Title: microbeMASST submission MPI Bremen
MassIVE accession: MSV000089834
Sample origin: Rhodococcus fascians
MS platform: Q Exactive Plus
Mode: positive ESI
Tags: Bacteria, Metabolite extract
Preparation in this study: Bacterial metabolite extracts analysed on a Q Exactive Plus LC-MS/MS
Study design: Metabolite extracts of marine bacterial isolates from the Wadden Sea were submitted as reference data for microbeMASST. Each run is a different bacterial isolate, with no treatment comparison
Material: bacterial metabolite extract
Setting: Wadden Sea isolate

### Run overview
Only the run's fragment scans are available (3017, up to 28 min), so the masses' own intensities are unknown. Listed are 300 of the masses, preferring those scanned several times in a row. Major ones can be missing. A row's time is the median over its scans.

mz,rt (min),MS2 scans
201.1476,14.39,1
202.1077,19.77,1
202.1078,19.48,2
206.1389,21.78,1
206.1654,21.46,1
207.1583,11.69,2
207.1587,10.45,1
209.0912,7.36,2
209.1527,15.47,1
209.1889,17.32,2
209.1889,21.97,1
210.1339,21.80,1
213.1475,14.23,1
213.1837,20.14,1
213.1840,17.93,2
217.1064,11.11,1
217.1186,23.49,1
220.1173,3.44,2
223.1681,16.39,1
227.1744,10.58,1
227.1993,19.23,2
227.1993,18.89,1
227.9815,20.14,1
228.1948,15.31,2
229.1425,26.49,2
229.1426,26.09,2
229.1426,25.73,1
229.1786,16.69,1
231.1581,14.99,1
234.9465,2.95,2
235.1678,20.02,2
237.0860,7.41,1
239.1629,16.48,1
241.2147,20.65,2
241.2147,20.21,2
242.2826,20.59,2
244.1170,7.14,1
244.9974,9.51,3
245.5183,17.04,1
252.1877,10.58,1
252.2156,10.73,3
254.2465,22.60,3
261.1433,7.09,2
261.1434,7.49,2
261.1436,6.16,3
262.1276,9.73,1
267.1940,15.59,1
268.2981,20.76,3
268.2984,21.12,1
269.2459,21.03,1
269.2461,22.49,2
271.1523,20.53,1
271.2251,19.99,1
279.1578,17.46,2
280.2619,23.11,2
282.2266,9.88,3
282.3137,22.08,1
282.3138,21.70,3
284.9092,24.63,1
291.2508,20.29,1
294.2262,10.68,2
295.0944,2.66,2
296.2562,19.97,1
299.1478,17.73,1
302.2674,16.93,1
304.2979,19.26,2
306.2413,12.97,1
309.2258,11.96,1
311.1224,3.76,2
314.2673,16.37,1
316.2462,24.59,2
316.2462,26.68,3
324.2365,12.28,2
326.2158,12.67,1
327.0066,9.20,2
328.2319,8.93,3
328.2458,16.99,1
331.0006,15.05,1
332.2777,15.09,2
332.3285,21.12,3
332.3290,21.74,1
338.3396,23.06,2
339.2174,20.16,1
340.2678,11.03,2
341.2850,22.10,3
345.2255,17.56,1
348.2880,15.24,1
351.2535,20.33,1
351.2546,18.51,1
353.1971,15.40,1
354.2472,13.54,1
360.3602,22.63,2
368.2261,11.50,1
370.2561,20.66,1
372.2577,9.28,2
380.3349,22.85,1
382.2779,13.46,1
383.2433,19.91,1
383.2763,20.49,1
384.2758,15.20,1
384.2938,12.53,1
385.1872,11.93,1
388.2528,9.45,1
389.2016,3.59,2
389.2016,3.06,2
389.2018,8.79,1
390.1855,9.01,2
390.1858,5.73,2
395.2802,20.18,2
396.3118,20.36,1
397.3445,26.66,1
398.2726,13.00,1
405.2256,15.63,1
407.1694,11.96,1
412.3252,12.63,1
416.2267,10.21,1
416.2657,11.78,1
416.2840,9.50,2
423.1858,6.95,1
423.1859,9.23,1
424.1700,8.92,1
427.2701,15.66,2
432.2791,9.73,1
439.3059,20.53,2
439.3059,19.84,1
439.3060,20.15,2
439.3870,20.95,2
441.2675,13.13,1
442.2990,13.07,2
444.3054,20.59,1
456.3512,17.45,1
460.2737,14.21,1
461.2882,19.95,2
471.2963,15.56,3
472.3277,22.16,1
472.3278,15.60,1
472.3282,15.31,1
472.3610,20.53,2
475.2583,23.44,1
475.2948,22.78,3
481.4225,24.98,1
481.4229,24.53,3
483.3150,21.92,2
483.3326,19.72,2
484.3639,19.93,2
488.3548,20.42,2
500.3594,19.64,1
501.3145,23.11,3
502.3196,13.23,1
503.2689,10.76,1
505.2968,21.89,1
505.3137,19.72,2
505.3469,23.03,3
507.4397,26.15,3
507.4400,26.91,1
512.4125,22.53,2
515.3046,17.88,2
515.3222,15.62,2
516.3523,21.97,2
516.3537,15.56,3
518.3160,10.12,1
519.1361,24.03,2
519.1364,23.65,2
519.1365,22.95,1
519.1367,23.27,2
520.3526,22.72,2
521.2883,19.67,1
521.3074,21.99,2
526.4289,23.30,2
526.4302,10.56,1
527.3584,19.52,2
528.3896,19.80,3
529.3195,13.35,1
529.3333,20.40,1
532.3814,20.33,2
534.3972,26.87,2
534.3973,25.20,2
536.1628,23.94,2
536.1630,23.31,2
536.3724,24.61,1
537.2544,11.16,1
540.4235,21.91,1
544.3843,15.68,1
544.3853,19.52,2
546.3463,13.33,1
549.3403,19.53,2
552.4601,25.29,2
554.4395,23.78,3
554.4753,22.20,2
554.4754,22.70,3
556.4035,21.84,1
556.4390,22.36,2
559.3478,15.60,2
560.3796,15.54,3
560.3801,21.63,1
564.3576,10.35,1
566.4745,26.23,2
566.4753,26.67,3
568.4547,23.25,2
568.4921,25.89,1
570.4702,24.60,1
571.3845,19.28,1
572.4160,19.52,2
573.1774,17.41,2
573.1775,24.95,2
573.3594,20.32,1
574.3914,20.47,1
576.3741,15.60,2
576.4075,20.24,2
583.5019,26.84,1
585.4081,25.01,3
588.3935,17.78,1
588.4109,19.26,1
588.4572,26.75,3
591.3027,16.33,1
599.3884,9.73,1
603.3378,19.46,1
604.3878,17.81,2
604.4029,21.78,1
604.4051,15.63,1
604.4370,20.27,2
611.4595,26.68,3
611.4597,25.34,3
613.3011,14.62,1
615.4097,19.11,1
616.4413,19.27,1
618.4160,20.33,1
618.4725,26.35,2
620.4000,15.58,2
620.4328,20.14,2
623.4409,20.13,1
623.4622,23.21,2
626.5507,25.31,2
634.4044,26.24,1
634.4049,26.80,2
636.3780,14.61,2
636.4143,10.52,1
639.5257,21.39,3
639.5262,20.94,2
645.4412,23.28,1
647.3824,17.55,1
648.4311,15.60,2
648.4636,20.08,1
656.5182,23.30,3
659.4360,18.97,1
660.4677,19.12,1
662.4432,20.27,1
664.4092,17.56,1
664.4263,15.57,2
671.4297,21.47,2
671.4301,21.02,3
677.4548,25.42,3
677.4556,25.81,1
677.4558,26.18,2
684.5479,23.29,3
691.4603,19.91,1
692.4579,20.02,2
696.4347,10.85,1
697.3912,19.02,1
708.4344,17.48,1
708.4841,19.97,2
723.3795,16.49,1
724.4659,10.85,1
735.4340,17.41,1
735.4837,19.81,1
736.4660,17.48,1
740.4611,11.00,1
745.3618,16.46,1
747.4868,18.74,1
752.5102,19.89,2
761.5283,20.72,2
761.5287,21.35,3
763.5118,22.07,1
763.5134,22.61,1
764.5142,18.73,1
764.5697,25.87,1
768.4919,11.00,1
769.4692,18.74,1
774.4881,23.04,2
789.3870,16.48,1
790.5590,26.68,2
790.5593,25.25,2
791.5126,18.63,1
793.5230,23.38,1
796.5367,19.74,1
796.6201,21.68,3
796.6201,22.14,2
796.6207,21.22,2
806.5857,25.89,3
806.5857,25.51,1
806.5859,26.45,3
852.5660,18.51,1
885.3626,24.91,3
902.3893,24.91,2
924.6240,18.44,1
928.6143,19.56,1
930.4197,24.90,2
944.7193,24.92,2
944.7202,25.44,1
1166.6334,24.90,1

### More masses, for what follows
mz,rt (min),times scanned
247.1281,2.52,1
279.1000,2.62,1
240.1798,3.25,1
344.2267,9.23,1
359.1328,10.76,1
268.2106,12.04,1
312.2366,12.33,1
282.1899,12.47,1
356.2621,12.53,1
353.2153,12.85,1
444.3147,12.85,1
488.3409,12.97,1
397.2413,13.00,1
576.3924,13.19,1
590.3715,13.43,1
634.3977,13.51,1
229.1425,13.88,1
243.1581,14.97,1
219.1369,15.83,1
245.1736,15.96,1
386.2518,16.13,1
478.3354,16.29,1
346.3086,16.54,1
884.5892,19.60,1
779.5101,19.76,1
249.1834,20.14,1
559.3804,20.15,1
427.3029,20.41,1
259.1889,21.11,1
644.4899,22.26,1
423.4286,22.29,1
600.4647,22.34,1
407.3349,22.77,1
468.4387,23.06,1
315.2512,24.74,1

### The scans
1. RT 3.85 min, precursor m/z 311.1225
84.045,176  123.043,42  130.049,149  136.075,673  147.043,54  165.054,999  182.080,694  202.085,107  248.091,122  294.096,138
Fragment formulas: 294.096 C14H16NO6+, 182.080 C9H12NO3+, 165.054 C9H9O3+, 136.075 C8H10NO+, 130.049 C5H8NO3+, 84.045 C4H6NO+. Glutamyltyrosine, C14H18N2O6, [M+H]+, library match (level 2). SMILES c1cc(O)ccc1CC(N=C(O)CCC(N)C(=O)O)C(=O)O

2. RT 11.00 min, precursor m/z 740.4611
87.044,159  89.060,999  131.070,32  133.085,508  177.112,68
[M+NH4]+ of C32H66O17, probably HO-PEG16-OH, OCCOCCOCCOCCOCCOCCOCCOCCOCCOCCOCCOCCOCCOCCOCCOCCO. Confidence 0.84. Class: Organooxygen compounds.
Chance of each structure for C32H66O17 [M+NH4]+:
- 84% HO-PEG16-OH, OCCOCCOCCOCCOCCOCCOCCOCCOCCOCCOCCOCCOCCOCCOCCOCCO
- 16% something else

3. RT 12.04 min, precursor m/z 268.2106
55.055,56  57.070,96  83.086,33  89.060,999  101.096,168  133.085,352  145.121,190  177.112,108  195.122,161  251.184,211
C12H26O5, seen as [M+NH4]+; assigned to Tetraethyleneglycol monobutyl ether, CCCCOCCOCCOCCOCCO. Confidence 0.91. Class: Organooxygen compounds.
Chance of each structure for C12H26O5 [M+NH4]+:
- 91% Tetraethyleneglycol monobutyl ether, CCCCOCCOCCOCCOCCO
- 9% something else

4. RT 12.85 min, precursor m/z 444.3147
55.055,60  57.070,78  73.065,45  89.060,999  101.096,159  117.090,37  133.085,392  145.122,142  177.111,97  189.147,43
Fragment formulas: 133.085 C6H13O3+, 101.096 C6H13O+, 89.060 C4H9O2+. Tentatively CCCCOCCOCCOCCOCCOCCOCCOCCOCCO (C20H42O9, [M+NH4]+). Confidence 0.64. Class: Organooxygen compounds.
Chance of each structure for C20H42O9 [M+NH4]+:
- 64% CCCCOCCOCCOCCOCCOCCOCCOCCOCCO
- 36% something else

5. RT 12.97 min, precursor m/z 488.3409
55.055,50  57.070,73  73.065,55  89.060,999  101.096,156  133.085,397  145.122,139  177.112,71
Peaks explained: 177.112 C8H17O4+, 145.122 C8H17O2+, 133.085 C6H13O3+, 101.096 C6H13O+, 89.060 C4H9O2+, 57.070 C4H9+. Tentatively CCCCOCCOCCOCCOCCOCCOCCOCCOCCOCCO (C22H46O10, [M+NH4]+). Confidence 0.64. Class: Organooxygen compounds.
Chance of each structure for C22H46O10 [M+NH4]+:
- 64% CCCCOCCOCCOCCOCCOCCOCCOCCOCCOCCO
- 36% something else

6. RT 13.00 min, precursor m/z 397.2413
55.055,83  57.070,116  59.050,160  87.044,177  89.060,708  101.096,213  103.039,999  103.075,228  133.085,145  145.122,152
Peaks explained: 103.039 C4H7O3+, 89.060 C4H9O2+. [M+H]+ of C18H36O9, probably CCCCOCCOCCOCCOCCOCCOCCOCC(=O)O. Confidence 0.74. Class: Carboxylic acids and derivatives.
Chance of each structure for C18H36O9 [M+H]+:
- 74% CCCCOCCOCCOCCOCCOCCOCCOCC(=O)O
- 26% something else

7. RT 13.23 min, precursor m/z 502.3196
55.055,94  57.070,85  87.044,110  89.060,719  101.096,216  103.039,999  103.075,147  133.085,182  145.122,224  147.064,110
[M+NH4]+ of C22H44O11, probably CCCCOCCOCCOCCOCCOCCOCCOCCOCCOCC(=O)O. Confidence 0.74. Class: Carboxylic acids and derivatives.
Chance of each structure for C22H44O11 [M+NH4]+:
- 74% CCCCOCCOCCOCCOCCOCCOCCOCCOCCOCC(=O)O
- 26% something else

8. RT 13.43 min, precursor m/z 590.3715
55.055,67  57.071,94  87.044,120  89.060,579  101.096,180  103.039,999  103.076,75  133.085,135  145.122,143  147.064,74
Tentatively CCCCOCCOCCOCCOCCOCCOCCOCCOCCOCCOCCOCC(=O)O (C26H52O13, [M+NH4]+). Confidence 0.68. Class: Carboxylic acids and derivatives.
Chance of each structure for C26H52O13 [M+NH4]+:
- 68% CCCCOCCOCCOCCOCCOCCOCCOCCOCCOCCOCCOCC(=O)O
- 32% something else

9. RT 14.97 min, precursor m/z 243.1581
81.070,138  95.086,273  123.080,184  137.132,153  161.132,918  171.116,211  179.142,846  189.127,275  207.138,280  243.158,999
A weak lead: FA 13:2;O2, C13H22O4, [M+H]+. Confidence 0.60.

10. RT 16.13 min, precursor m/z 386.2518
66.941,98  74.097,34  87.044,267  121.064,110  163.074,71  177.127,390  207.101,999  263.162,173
Fragments: 207.101 C12H15O3+, 177.127 C12H17O+, 87.044 C4H7O2+. [M+NH4]+ of C20H32O6, probably Cc1cc(CCC(=O)OCCOCCOCCO)cc(C(C)(C)C)c1O. Confidence 0.79. Class: Benzene and substituted derivatives.
Chance of each structure for C20H32O6 [M+NH4]+:
- 79% Cc1cc(CCC(=O)OCCOCCOCCO)cc(C(C)(C)C)c1O
- 21% something else

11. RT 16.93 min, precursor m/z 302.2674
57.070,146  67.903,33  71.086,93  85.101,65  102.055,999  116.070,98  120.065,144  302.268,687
Assigned ions: 102.055 C4H8NO2+, 57.070 C4H9+. Tentatively CCCCCCCCCCCCCNC(C(=O)O)C(C)O or a related isomer (C17H35NO3, [M+H]+). Confidence 0.60. Class: Carboxylic acids and derivatives.

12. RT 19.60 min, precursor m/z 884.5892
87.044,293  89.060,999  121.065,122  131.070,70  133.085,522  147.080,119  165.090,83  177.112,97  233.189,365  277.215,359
Assigned product ions: 277.215 C18H29O2+, 233.189 C16H25O+, 133.085 C6H13O3+, 89.060 C4H9O2+. Tentatively CC(C)(C)CC(C)(C)c1ccc(OCCOCCOCCOCCOCCOCCOCCOCCOCCOCCOCCOCCOCCOCCOCCO)cc1 (C44H82O16, [M+NH4]+). Confidence 0.56.
Chance of each structure for C44H82O16 [M+NH4]+:
- 56% CC(C)(C)CC(C)(C)c1ccc(OCCOCCOCCOCCOCCOCCOCCOCCOCCOCCOCCOCCOCCOCCOCCO)cc1
- 44% something else

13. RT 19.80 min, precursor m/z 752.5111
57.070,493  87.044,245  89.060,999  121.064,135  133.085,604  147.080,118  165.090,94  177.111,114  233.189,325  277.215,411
Assigned ions: 133.085 C6H13O3+, 89.060 C4H9O2+. [M+NH4]+ of C38H70O13, probably CC(C)(C)CC(C)(C)c1ccc(OCCOCCOCCOCCOCCOCCOCCOCCOCCOCCOCCOCCO)cc1. Confidence 0.75.
Chance of each structure for C38H70O13 [M+NH4]+:
- 75% CC(C)(C)CC(C)(C)c1ccc(OCCOCCOCCOCCOCCOCCOCCOCCOCCOCCOCCOCCO)cc1
- 4% CCCCCCCCc1ccc(OCCOCCOCCOCCOCCOCCOCCOCCOCCOCCOCCOCCO)cc1
- 21% something else

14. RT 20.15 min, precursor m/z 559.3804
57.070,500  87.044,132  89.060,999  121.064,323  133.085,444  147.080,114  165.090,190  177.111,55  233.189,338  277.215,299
[M+H]+ of C30H54O9, probably Anapoe-X-114, CC(C)(C)CC(C)(C)c1ccc(OCCOCCOCCOCCOCCOCCOCCOCCO)cc1. Confidence 0.70. Class: Benzene and substituted derivatives.
Chance of each structure for C30H54O9 [M+H]+:
- 70% Anapoe-X-114, CC(C)(C)CC(C)(C)c1ccc(OCCOCCOCCOCCOCCOCCOCCOCCO)cc1
- 30% something else

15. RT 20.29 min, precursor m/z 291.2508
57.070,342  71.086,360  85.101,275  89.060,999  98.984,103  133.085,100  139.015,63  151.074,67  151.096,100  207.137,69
Likely 2-[2-(2-decoxyethoxy)ethoxy]ethanol, CCCCCCCCCCOCCOCCOCCO or a close isomer (C16H34O4, [M+H]+). Confidence 0.71. Class: Organooxygen compounds.

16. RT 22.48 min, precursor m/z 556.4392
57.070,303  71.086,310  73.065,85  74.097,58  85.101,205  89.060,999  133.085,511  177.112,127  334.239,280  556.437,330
Likely Octaethylene glycol monododecyl ether, CCCCCCCCCCCCOCCOCCOCCOCCOCCOCCOCCOCCO or a close isomer (C28H58O9, [M+NH4]+). Confidence 0.73. Class: Organooxygen compounds.

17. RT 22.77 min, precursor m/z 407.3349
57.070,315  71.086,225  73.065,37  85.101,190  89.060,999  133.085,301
Fragment formulas: 85.101 C6H13+, 73.065 C4H9O+, 71.086 C5H11+, 57.070 C4H9+. [M+H]+ of Laureth-5 (C22H46O6); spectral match. CCCCCCCCCCCCOCCOCCOCCOCCOCCO Chain, branch and double-bond positions are not determined.

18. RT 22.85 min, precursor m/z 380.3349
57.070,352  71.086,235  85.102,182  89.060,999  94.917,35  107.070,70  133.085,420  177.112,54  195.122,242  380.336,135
Likely 3,6,9,12-Tetraoxatetracosan-1-ol, CCCCCCCCCCCCOCCOCCOCCOCCO or a close isomer (C20H42O5, [M+NH4]+). Confidence 0.81. Class: Organooxygen compounds.

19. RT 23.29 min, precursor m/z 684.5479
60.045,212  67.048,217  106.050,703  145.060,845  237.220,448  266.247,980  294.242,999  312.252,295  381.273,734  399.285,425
Tentatively CCCCCCCCC=CCCCCCCCC(=O)OC(CCCCCCC)CCCCCCC(=O)NCC(=O)NC(CO)C(=O)O or a related isomer (C38H70N2O7, [M+NH4]+). Confidence 0.52. Class: Carboxylic acids and derivatives.

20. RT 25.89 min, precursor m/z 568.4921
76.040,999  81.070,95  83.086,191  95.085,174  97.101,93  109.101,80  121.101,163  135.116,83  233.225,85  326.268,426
Tentatively CC(C)CCCCCCCCCCCC(=O)OC(CCCCCCCCCCCC(C)C)CC(=O)NCC(=O)O or a related isomer (C34H65NO5, [M+H]+). Confidence 0.52. Class: Carboxylic acids and derivatives.

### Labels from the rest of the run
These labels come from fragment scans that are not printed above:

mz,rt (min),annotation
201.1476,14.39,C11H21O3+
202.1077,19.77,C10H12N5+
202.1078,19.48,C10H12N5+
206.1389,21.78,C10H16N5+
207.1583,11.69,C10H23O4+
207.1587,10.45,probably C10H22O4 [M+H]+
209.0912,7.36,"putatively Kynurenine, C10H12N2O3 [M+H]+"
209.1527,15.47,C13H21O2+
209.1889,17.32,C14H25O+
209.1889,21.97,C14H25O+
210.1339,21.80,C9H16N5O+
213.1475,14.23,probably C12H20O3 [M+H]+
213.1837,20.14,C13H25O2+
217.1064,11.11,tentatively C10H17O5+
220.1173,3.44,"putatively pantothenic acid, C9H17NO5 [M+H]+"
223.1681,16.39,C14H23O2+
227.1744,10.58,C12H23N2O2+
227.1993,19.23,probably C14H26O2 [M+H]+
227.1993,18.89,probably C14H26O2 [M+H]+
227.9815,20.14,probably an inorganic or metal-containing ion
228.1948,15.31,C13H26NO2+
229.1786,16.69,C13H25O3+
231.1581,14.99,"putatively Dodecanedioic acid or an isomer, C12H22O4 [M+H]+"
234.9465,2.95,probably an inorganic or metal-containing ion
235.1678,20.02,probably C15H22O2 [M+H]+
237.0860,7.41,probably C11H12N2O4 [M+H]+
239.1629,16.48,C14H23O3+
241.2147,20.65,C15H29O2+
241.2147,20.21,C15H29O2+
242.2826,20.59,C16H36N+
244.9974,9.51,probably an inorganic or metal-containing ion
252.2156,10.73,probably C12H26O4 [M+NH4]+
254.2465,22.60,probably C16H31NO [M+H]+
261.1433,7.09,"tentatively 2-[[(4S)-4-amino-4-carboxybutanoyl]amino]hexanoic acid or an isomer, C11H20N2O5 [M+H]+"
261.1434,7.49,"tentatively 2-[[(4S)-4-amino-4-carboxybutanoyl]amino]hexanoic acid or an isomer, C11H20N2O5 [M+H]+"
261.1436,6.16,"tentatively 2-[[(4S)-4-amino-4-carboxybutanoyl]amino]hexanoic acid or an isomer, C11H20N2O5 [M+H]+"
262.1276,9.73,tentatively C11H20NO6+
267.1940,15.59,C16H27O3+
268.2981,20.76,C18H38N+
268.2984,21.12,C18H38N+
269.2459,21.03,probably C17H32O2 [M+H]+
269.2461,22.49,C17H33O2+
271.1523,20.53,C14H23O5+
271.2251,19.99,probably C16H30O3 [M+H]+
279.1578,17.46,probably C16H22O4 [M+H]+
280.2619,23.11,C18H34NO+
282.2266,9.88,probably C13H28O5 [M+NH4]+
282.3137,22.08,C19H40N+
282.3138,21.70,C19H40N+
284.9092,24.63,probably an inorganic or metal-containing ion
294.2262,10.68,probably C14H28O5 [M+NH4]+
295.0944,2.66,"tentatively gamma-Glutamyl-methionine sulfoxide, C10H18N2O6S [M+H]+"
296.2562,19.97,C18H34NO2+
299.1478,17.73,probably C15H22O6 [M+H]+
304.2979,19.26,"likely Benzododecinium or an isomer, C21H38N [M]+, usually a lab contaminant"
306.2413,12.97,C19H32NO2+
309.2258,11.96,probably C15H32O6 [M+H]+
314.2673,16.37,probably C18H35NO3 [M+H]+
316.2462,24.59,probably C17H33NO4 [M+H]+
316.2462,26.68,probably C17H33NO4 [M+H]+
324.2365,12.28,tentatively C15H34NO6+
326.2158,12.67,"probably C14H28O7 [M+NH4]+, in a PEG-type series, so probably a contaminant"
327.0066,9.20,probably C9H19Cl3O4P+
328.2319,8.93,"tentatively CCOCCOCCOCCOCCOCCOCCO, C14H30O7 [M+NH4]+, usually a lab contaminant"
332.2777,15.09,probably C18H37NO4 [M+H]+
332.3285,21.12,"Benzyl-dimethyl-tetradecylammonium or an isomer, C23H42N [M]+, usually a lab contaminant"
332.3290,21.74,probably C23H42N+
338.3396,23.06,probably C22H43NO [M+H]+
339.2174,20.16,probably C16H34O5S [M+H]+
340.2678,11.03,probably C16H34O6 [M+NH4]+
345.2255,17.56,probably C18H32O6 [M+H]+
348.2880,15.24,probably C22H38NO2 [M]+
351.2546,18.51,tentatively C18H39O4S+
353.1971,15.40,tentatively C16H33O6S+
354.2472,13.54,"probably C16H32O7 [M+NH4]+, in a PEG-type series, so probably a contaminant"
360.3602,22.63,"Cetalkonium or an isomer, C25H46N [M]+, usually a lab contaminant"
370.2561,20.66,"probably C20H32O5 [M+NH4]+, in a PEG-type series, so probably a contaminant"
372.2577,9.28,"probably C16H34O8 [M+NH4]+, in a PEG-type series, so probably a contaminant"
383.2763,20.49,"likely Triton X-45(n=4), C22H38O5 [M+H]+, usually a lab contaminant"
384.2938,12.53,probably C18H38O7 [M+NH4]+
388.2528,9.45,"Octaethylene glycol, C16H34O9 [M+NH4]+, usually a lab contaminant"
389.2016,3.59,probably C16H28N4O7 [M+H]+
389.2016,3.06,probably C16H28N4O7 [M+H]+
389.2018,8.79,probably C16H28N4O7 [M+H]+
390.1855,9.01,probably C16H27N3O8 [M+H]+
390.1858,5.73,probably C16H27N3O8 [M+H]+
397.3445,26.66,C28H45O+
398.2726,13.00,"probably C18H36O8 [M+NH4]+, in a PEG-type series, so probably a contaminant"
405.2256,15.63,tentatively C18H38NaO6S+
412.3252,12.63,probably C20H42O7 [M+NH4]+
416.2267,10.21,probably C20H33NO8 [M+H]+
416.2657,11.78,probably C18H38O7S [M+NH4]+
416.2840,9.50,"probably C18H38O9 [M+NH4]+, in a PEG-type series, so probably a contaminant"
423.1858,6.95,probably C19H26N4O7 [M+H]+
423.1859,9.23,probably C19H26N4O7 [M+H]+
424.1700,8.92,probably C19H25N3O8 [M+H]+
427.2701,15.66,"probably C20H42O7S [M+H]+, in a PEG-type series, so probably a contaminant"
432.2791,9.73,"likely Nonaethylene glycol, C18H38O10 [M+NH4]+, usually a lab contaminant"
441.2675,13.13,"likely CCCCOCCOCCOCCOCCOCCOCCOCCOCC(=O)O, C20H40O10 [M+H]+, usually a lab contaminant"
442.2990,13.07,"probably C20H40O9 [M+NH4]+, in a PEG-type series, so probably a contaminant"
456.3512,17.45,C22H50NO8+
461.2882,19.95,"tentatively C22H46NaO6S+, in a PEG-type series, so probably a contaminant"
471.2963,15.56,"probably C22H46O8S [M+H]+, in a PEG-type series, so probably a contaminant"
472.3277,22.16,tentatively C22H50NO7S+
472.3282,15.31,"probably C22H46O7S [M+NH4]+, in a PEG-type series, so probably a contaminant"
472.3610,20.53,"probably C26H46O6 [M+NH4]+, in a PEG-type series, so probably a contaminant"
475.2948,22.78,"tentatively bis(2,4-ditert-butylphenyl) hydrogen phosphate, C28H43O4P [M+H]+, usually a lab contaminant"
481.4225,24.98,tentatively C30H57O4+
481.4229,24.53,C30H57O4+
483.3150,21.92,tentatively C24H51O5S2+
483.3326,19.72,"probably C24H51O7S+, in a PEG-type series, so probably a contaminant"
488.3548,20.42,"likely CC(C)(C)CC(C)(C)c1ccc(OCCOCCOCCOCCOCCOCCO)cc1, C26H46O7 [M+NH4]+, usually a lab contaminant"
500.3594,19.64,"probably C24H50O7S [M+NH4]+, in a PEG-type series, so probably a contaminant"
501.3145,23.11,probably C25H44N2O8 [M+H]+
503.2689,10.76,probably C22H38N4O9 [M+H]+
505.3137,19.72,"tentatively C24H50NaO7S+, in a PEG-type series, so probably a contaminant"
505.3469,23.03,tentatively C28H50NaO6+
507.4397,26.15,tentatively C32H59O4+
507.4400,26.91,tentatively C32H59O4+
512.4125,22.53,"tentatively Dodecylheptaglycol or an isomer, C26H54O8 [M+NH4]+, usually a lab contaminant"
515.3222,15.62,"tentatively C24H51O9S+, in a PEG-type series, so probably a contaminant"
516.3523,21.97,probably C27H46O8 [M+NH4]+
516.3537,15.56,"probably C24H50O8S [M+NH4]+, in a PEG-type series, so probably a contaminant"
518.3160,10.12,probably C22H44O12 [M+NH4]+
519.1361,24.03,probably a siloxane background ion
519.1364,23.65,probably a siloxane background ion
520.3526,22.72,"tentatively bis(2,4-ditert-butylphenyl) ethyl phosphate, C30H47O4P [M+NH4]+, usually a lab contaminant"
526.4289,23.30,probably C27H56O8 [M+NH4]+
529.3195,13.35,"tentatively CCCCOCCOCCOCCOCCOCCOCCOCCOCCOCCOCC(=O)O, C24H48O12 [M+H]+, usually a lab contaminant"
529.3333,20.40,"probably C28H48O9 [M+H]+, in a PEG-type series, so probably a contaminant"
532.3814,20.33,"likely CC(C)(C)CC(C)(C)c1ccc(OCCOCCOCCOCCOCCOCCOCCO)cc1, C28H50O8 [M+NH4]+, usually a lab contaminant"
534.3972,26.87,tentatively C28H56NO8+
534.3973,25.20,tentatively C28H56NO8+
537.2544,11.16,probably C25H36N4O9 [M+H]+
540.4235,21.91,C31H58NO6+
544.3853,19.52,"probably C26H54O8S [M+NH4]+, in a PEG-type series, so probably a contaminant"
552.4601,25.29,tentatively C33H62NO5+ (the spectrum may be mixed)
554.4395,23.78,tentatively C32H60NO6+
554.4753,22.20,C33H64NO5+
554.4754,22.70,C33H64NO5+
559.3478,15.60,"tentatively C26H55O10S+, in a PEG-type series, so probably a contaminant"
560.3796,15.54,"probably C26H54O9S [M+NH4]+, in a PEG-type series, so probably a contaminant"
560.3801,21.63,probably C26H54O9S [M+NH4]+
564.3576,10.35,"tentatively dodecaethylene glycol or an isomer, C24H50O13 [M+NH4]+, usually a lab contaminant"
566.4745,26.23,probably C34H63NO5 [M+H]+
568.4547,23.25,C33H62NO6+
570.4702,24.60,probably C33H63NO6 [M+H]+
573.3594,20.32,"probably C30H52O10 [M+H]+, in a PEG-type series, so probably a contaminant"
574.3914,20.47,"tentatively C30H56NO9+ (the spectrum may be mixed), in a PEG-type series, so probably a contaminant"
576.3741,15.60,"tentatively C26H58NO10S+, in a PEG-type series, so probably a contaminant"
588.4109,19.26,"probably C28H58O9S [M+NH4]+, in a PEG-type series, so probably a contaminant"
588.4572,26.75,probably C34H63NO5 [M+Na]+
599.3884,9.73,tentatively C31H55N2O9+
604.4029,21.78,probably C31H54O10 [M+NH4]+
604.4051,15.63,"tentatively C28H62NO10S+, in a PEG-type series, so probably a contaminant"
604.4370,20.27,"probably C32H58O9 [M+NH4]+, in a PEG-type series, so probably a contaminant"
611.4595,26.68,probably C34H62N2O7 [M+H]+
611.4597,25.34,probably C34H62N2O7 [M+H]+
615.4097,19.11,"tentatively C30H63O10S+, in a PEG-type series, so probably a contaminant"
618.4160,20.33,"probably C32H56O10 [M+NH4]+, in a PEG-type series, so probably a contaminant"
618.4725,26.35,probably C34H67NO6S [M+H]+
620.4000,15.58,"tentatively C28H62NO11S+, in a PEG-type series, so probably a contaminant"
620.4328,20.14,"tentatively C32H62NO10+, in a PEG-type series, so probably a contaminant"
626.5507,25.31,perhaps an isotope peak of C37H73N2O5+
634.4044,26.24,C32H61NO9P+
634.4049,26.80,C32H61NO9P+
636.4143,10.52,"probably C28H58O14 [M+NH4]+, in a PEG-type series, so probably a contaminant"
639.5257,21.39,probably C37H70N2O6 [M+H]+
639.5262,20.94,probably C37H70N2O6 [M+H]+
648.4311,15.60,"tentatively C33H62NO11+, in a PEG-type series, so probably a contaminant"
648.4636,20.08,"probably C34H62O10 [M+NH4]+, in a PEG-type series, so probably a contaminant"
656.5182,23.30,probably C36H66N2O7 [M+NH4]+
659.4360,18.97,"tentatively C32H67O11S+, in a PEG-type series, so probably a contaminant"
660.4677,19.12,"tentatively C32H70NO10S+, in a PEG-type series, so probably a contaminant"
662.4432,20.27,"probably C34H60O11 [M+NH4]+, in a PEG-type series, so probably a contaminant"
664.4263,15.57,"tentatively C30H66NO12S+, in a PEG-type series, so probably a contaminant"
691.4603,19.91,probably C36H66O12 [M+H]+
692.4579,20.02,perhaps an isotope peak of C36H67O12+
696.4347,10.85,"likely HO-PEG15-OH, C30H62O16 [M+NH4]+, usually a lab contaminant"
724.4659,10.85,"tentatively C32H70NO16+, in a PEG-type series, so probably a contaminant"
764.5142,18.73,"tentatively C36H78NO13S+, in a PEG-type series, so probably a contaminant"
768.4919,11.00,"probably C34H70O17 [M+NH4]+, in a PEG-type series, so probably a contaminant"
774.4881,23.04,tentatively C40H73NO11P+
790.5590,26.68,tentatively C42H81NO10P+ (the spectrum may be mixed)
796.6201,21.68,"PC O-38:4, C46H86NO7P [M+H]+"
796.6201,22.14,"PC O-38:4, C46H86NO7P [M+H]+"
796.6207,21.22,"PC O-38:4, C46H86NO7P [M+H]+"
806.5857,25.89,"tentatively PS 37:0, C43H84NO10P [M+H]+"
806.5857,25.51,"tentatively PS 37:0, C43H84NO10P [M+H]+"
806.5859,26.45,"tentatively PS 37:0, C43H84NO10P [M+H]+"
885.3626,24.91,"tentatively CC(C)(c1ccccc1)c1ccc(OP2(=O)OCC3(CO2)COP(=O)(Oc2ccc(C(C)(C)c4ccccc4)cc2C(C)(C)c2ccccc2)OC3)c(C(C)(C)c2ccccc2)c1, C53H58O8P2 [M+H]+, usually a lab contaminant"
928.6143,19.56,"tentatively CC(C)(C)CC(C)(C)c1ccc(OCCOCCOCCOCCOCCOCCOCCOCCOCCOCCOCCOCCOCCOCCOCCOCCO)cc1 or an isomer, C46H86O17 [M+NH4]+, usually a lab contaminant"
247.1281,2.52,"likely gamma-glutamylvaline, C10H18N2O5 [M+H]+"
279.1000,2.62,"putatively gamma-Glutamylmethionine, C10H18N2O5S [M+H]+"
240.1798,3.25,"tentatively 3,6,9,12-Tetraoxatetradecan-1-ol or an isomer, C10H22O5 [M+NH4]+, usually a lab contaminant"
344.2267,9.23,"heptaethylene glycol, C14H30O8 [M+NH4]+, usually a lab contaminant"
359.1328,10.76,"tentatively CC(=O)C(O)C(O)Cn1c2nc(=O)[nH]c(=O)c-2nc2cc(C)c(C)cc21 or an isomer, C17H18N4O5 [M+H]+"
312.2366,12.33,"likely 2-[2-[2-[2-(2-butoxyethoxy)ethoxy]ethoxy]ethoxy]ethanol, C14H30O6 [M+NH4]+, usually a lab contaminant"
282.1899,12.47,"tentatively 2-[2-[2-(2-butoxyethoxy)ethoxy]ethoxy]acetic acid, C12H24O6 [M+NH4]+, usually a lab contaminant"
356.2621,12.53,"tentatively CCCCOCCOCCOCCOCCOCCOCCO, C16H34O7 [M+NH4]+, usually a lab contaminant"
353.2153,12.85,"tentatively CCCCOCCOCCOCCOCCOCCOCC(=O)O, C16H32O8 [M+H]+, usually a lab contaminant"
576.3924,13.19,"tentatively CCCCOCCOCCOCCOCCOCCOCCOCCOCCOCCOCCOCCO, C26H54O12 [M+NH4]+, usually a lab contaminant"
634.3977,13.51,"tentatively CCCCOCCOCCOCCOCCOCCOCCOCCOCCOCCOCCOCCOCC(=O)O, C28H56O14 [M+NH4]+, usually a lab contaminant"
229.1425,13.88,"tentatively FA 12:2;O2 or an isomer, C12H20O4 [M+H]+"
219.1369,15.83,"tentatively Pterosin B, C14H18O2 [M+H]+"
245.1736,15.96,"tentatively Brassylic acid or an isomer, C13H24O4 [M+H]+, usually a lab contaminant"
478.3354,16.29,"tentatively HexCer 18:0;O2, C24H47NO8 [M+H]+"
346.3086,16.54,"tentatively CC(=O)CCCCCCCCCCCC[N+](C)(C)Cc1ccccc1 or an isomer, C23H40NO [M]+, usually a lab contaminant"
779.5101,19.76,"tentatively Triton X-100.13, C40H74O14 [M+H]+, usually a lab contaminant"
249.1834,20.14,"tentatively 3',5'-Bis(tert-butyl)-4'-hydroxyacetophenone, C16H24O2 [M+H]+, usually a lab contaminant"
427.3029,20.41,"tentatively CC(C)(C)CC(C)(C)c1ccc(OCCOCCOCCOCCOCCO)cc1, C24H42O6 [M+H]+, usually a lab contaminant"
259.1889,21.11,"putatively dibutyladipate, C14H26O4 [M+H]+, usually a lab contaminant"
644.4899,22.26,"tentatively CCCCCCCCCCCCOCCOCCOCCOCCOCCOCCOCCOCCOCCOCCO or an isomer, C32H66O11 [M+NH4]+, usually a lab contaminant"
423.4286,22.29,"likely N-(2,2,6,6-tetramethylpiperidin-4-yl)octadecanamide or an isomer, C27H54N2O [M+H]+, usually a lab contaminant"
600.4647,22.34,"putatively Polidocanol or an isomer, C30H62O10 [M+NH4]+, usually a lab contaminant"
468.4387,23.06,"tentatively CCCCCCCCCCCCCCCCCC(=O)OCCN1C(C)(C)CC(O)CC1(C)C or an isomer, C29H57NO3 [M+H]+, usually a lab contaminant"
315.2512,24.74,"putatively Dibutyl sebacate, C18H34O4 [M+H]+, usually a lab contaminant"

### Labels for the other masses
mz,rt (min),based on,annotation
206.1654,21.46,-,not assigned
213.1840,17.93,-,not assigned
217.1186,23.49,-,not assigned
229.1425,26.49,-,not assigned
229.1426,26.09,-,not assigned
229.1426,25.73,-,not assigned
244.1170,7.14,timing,probably [M+H-NH3]+ of the molecule that gives 261.1433 (C11H20N2O5)
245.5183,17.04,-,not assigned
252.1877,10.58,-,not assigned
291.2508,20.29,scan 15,"likely 2-[2-(2-decoxyethoxy)ethoxy]ethanol or an isomer, C16H34O4 [M+H]+, usually a lab contaminant"
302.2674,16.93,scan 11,"tentatively CCCCCCCCCCCCCNC(C(=O)O)C(C)O or an isomer, C17H35NO3 [M+H]+"
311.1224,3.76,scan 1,"putatively Glutamyltyrosine, C14H18N2O6 [M+H]+"
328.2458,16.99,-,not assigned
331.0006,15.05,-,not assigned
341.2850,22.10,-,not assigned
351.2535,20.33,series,"probably an ethoxylated polymer, one of a series 44.026 Da apart in neutral mass"
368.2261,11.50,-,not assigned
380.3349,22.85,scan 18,"likely 3,6,9,12-Tetraoxatetracosan-1-ol or an isomer, C20H42O5 [M+NH4]+, usually a lab contaminant"
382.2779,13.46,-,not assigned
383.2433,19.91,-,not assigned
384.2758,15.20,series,"probably an ethoxylated polymer, one of a series 44.026 Da apart in neutral mass"
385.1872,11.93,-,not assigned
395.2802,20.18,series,"probably an ethoxylated polymer, one of a series 44.026 Da apart in neutral mass"
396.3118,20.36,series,"probably an ethoxylated polymer, one of a series 44.026 Da apart in neutral mass"
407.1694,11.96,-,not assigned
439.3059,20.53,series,"probably an ethoxylated polymer, one of a series 44.026 Da apart in neutral mass"
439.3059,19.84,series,"probably an ethoxylated polymer, one of a series 44.026 Da apart in neutral mass"
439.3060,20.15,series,"probably an ethoxylated polymer, one of a series 44.026 Da apart in neutral mass"
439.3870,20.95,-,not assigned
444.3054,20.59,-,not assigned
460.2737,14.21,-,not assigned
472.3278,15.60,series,"probably an ethoxylated polymer, one of a series 44.026 Da apart in neutral mass"
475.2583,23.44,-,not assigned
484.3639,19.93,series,"probably an ethoxylated polymer, one of a series 44.026 Da apart in neutral mass"
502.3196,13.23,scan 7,"likely CCCCOCCOCCOCCOCCOCCOCCOCCOCCOCC(=O)O, C22H44O11 [M+NH4]+, usually a lab contaminant"
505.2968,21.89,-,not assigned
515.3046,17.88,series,"probably an ethoxylated polymer, one of a series 44.026 Da apart in neutral mass"
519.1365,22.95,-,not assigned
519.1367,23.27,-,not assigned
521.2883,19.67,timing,"probably [M+K]+ of the molecule that gives 500.3594 (C24H50O7S), in a PEG-type series, so probably a contaminant"
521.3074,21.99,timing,probably [M+Na]+ of the molecule that gives 516.3523 (C27H46O8)
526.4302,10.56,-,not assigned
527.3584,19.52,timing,"probably [M+H]+ of the molecule that gives 544.3853 (C26H54O8S), in a PEG-type series, so probably a contaminant"
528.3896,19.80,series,"probably an ethoxylated polymer, one of a series 44.026 Da apart in neutral mass"
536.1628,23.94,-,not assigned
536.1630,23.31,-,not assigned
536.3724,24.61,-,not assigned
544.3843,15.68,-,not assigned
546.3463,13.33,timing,"probably [M+NH4]+ of the molecule that gives 529.3195 (tentatively CCCCOCCOCCOCCOCCOCCOCCOCCOCCOCCOCC(=O)O), usually a lab contaminant"
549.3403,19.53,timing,"probably [M+Na]+ of the molecule that gives 544.3853 (C26H54O8S), in a PEG-type series, so probably a contaminant"
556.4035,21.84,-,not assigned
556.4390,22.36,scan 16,"likely Octaethylene glycol monododecyl ether or an isomer, C28H58O9 [M+NH4]+, usually a lab contaminant"
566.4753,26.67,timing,probably [M+H]+ of the molecule that gives 588.4572 (C34H63NO5)
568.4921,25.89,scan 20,"tentatively CC(C)CCCCCCCCCCCC(=O)OC(CCCCCCCCCCCC(C)C)CC(=O)NCC(=O)O or an isomer, C34H65NO5 [M+H]+"
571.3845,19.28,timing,"probably [M+H]+ of the molecule that gives 588.4109 (C28H58O9S), in a PEG-type series, so probably a contaminant"
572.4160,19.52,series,"probably an ethoxylated polymer, one of a series 44.026 Da apart in neutral mass"
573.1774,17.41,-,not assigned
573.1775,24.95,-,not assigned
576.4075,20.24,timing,"probably [M+NH4]+ of the molecule that gives 559.3804 (likely Anapoe-X-114), usually a lab contaminant"
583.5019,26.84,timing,probably [M+NH4]+ of the molecule that gives 588.4572 (C34H63NO5)
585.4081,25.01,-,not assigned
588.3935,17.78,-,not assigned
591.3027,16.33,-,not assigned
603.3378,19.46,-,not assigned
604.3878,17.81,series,"probably an ethoxylated polymer, one of a series 44.026 Da apart in neutral mass"
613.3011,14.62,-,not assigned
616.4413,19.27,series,"probably an ethoxylated polymer, one of a series 44.026 Da apart in neutral mass"
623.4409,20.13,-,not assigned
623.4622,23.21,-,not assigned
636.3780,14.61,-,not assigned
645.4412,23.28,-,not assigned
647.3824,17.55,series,"probably an ethoxylated polymer, one of a series 44.026 Da apart in neutral mass"
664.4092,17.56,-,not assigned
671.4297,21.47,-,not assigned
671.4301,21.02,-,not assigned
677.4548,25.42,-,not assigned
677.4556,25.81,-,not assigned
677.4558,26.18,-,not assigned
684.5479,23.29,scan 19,"tentatively CCCCCCCCC=CCCCCCCCC(=O)OC(CCCCCCC)CCCCCCC(=O)NCC(=O)NC(CO)C(=O)O or an isomer, C38H70N2O7 [M+NH4]+"
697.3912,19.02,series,"probably an ethoxylated polymer, one of a series 44.026 Da apart in neutral mass"
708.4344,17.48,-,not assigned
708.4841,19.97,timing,probably [M+NH4]+ of the molecule that gives 691.4603 (C36H66O12)
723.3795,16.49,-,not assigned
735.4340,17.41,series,"probably an ethoxylated polymer, one of a series 44.026 Da apart in neutral mass"
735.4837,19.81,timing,"probably [M+H]+ of the molecule that gives 752.5102 (C38H70O13), usually a lab contaminant"
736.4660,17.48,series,"probably an ethoxylated polymer, one of a series 44.026 Da apart in neutral mass"
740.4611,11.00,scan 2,"likely HO-PEG16-OH, C32H66O17 [M+NH4]+, usually a lab contaminant"
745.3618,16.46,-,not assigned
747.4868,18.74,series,"probably an ethoxylated polymer, one of a series 44.026 Da apart in neutral mass"
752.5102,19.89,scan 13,"likely CC(C)(C)CC(C)(C)c1ccc(OCCOCCOCCOCCOCCOCCOCCOCCOCCOCCOCCOCCO)cc1, C38H70O13 [M+NH4]+, usually a lab contaminant"
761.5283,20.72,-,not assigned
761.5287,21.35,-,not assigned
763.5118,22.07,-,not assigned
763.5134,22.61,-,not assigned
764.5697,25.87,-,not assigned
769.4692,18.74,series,"probably an ethoxylated polymer, one of a series 44.026 Da apart in neutral mass"
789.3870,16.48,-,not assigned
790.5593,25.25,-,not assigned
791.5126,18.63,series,"probably an ethoxylated polymer, one of a series 44.026 Da apart in neutral mass"
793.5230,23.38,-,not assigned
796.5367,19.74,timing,"probably [M+NH4]+ of the molecule that gives 779.5101 (tentatively Triton X-100.13), usually a lab contaminant"
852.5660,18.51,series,"probably an ethoxylated polymer, one of a series 44.026 Da apart in neutral mass"
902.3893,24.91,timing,"probably [M+NH4]+ of the molecule that gives 885.3626 (C53H58O8P2), usually a lab contaminant"
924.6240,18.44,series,"probably an ethoxylated polymer, one of a series 44.026 Da apart in neutral mass"
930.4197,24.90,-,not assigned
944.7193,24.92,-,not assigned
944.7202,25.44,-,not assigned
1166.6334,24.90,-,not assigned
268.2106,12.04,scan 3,"Tetraethyleneglycol monobutyl ether, C12H26O5 [M+NH4]+, usually a lab contaminant"
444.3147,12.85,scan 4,"tentatively CCCCOCCOCCOCCOCCOCCOCCOCCOCCO, C20H42O9 [M+NH4]+, usually a lab contaminant"
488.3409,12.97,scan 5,"tentatively CCCCOCCOCCOCCOCCOCCOCCOCCOCCOCCO, C22H46O10 [M+NH4]+, usually a lab contaminant"
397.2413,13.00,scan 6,"likely CCCCOCCOCCOCCOCCOCCOCCOCC(=O)O, C18H36O9 [M+H]+, usually a lab contaminant"
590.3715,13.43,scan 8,"tentatively CCCCOCCOCCOCCOCCOCCOCCOCCOCCOCCOCCOCC(=O)O, C26H52O13 [M+NH4]+, usually a lab contaminant"
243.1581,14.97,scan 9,"tentatively FA 13:2;O2, C13H22O4 [M+H]+"
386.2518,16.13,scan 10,"likely Cc1cc(CCC(=O)OCCOCCOCCO)cc(C(C)(C)C)c1O, C20H32O6 [M+NH4]+, usually a lab contaminant"
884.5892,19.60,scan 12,"tentatively CC(C)(C)CC(C)(C)c1ccc(OCCOCCOCCOCCOCCOCCOCCOCCOCCOCCOCCOCCOCCOCCOCCO)cc1, C44H82O16 [M+NH4]+, usually a lab contaminant"
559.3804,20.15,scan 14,"likely Anapoe-X-114, C30H54O9 [M+H]+, usually a lab contaminant"
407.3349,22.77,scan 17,"putatively Laureth-5 or an isomer, C22H46O6 [M+H]+, usually a lab contaminant"

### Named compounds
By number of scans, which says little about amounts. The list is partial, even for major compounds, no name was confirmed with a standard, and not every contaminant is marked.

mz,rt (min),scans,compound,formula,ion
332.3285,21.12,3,"Benzyl-dimethyl-tetradecylammonium or an isomer, usually a lab contaminant",C23H42N,[M]+
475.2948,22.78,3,"tentatively bis(2,4-ditert-butylphenyl) hydrogen phosphate, usually a lab contaminant",C28H43O4P,[M+H]+
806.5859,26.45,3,tentatively PS 37:0,C43H84NO10P,[M+H]+
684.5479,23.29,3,tentatively CCCCCCCCC=CCCCCCCCC(=O)OC(CCCCCCC)CCCCCCC(=O)NCC(=O)NC(CO)C(=O)O or an isomer,C38H70N2O7,[M+NH4]+
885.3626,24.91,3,"tentatively CC(C)(c1ccccc1)c1ccc(OP2(=O)OCC3(CO2)COP(=O)(Oc2ccc(C(C)(C)c4ccccc4)cc2C(C)(C)c2ccccc2)OC3)c(C(C)(C)c2ccccc2)c1, usually a lab contaminant",C53H58O8P2,[M+H]+
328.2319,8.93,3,"tentatively CCOCCOCCOCCOCCOCCOCCO, usually a lab contaminant",C14H30O7,[M+NH4]+
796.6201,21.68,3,PC O-38:4,C46H86NO7P,[M+H]+
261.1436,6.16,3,tentatively 2-[[(4S)-4-amino-4-carboxybutanoyl]amino]hexanoic acid or an isomer,C11H20N2O5,[M+H]+
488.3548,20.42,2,"likely CC(C)(C)CC(C)(C)c1ccc(OCCOCCOCCOCCOCCOCCO)cc1, usually a lab contaminant",C26H46O7,[M+NH4]+
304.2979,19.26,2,"likely Benzododecinium or an isomer, usually a lab contaminant",C21H38N,[M]+
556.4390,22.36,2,"likely Octaethylene glycol monododecyl ether or an isomer, usually a lab contaminant",C28H58O9,[M+NH4]+
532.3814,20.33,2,"likely CC(C)(C)CC(C)(C)c1ccc(OCCOCCOCCOCCOCCOCCOCCO)cc1, usually a lab contaminant",C28H50O8,[M+NH4]+
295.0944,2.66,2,tentatively gamma-Glutamyl-methionine sulfoxide,C10H18N2O6S,[M+H]+
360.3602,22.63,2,"Cetalkonium or an isomer, usually a lab contaminant",C25H46N,[M]+
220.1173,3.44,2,putatively pantothenic acid,C9H17NO5,[M+H]+
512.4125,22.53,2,"tentatively Dodecylheptaglycol or an isomer, usually a lab contaminant",C26H54O8,[M+NH4]+
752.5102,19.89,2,"likely CC(C)(C)CC(C)(C)c1ccc(OCCOCCOCCOCCOCCOCCOCCOCCOCCOCCOCCOCCO)cc1, usually a lab contaminant",C38H70O13,[M+NH4]+
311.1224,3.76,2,putatively Glutamyltyrosine,C14H18N2O6,[M+H]+
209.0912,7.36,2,putatively Kynurenine,C10H12N2O3,[M+H]+
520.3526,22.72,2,"tentatively bis(2,4-ditert-butylphenyl) ethyl phosphate, usually a lab contaminant",C30H47O4P,[M+NH4]+
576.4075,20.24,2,"likely Anapoe-X-114, usually a lab contaminant",C30H54O9,probably [M+NH4]+
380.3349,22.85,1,"likely 3,6,9,12-Tetraoxatetracosan-1-ol or an isomer, usually a lab contaminant",C20H42O5,[M+NH4]+
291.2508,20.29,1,"likely 2-[2-(2-decoxyethoxy)ethoxy]ethanol or an isomer, usually a lab contaminant",C16H34O4,[M+H]+
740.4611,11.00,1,"likely HO-PEG16-OH, usually a lab contaminant",C32H66O17,[M+NH4]+
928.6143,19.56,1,"tentatively CC(C)(C)CC(C)(C)c1ccc(OCCOCCOCCOCCOCCOCCOCCOCCOCCOCCOCCOCCOCCOCCOCCOCCO)cc1 or an isomer, usually a lab contaminant",C46H86O17,[M+NH4]+
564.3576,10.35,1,"tentatively dodecaethylene glycol or an isomer, usually a lab contaminant",C24H50O13,[M+NH4]+
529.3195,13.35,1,"tentatively CCCCOCCOCCOCCOCCOCCOCCOCCOCCOCCOCC(=O)O, usually a lab contaminant",C24H48O12,[M+H]+
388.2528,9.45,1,"Octaethylene glycol, usually a lab contaminant",C16H34O9,[M+NH4]+
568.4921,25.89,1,tentatively CC(C)CCCCCCCCCCCC(=O)OC(CCCCCCCCCCCC(C)C)CC(=O)NCC(=O)O or an isomer,C34H65NO5,[M+H]+
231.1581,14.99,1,putatively Dodecanedioic acid or an isomer,C12H22O4,[M+H]+
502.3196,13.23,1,"likely CCCCOCCOCCOCCOCCOCCOCCOCCOCCOCC(=O)O, usually a lab contaminant",C22H44O11,[M+NH4]+
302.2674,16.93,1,tentatively CCCCCCCCCCCCCNC(C(=O)O)C(C)O or an isomer,C17H35NO3,[M+H]+
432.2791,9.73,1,"likely Nonaethylene glycol, usually a lab contaminant",C18H38O10,[M+NH4]+
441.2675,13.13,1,"likely CCCCOCCOCCOCCOCCOCCOCCOCCOCC(=O)O, usually a lab contaminant",C20H40O10,[M+H]+
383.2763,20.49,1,"likely Triton X-45(n=4), usually a lab contaminant",C22H38O5,[M+H]+
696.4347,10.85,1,"likely HO-PEG15-OH, usually a lab contaminant",C30H62O16,[M+NH4]+
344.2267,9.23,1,"heptaethylene glycol, usually a lab contaminant",C14H30O8,[M+NH4]+
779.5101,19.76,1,"tentatively Triton X-100.13, usually a lab contaminant",C40H74O14,[M+H]+
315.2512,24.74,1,"putatively Dibutyl sebacate, usually a lab contaminant",C18H34O4,[M+H]+
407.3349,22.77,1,"putatively Laureth-5 or an isomer, usually a lab contaminant",C22H46O6,[M+H]+
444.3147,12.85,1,"tentatively CCCCOCCOCCOCCOCCOCCOCCOCCOCCO, usually a lab contaminant",C20H42O9,[M+NH4]+
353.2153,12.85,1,"tentatively CCCCOCCOCCOCCOCCOCCOCC(=O)O, usually a lab contaminant",C16H32O8,[M+H]+
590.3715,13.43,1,"tentatively CCCCOCCOCCOCCOCCOCCOCCOCCOCCOCCOCCOCC(=O)O, usually a lab contaminant",C26H52O13,[M+NH4]+
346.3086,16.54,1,"tentatively CC(=O)CCCCCCCCCCCC[N+](C)(C)Cc1ccccc1 or an isomer, usually a lab contaminant",C23H40NO,[M]+
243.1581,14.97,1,tentatively FA 13:2;O2,C13H22O4,[M+H]+
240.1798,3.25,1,"tentatively 3,6,9,12-Tetraoxatetradecan-1-ol or an isomer, usually a lab contaminant",C10H22O5,[M+NH4]+
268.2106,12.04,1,"Tetraethyleneglycol monobutyl ether, usually a lab contaminant",C12H26O5,[M+NH4]+
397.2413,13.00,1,"likely CCCCOCCOCCOCCOCCOCCOCCOCC(=O)O, usually a lab contaminant",C18H36O9,[M+H]+
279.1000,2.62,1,putatively gamma-Glutamylmethionine,C10H18N2O5S,[M+H]+
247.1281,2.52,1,likely gamma-glutamylvaline,C10H18N2O5,[M+H]+
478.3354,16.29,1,tentatively HexCer 18:0;O2,C24H47NO8,[M+H]+
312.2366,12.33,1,"likely 2-[2-[2-[2-(2-butoxyethoxy)ethoxy]ethoxy]ethoxy]ethanol, usually a lab contaminant",C14H30O6,[M+NH4]+
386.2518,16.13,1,"likely Cc1cc(CCC(=O)OCCOCCOCCO)cc(C(C)(C)C)c1O, usually a lab contaminant",C20H32O6,[M+NH4]+
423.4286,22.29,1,"likely N-(2,2,6,6-tetramethylpiperidin-4-yl)octadecanamide or an isomer, usually a lab contaminant",C27H54N2O,[M+H]+
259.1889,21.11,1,"putatively dibutyladipate, usually a lab contaminant",C14H26O4,[M+H]+
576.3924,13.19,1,"tentatively CCCCOCCOCCOCCOCCOCCOCCOCCOCCOCCOCCOCCO, usually a lab contaminant",C26H54O12,[M+NH4]+
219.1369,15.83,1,tentatively Pterosin B,C14H18O2,[M+H]+
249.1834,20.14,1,"tentatively 3',5'-Bis(tert-butyl)-4'-hydroxyacetophenone, usually a lab contaminant",C16H24O2,[M+H]+
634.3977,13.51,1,"tentatively CCCCOCCOCCOCCOCCOCCOCCOCCOCCOCCOCCOCCOCC(=O)O, usually a lab contaminant",C28H56O14,[M+NH4]+
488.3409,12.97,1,"tentatively CCCCOCCOCCOCCOCCOCCOCCOCCOCCOCCO, usually a lab contaminant",C22H46O10,[M+NH4]+
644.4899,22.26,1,"tentatively CCCCCCCCCCCCOCCOCCOCCOCCOCCOCCOCCOCCOCCOCCO or an isomer, usually a lab contaminant",C32H66O11,[M+NH4]+
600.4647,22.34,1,"putatively Polidocanol or an isomer, usually a lab contaminant",C30H62O10,[M+NH4]+
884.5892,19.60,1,"tentatively CC(C)(C)CC(C)(C)c1ccc(OCCOCCOCCOCCOCCOCCOCCOCCOCCOCCOCCOCCOCCOCCOCCO)cc1, usually a lab contaminant",C44H82O16,[M+NH4]+
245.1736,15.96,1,"tentatively Brassylic acid or an isomer, usually a lab contaminant",C13H24O4,[M+H]+
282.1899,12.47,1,"tentatively 2-[2-[2-(2-butoxyethoxy)ethoxy]ethoxy]acetic acid, usually a lab contaminant",C12H24O6,[M+NH4]+
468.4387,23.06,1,"tentatively CCCCCCCCCCCCCCCCCC(=O)OCCN1C(C)(C)CC(O)CC1(C)C or an isomer, usually a lab contaminant",C29H57NO3,[M+H]+
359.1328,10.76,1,tentatively CC(=O)C(O)C(O)Cn1c2nc(=O)[nH]c(=O)c-2nc2cc(C)c(C)cc21 or an isomer,C17H18N4O5,[M+H]+
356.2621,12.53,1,"tentatively CCCCOCCOCCOCCOCCOCCOCCO, usually a lab contaminant",C16H34O7,[M+NH4]+
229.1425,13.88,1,tentatively FA 12:2;O2 or an isomer,C12H20O4,[M+H]+
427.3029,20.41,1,"tentatively CC(C)(C)CC(C)(C)c1ccc(OCCOCCOCCOCCOCCO)cc1, usually a lab contaminant",C24H42O6,[M+H]+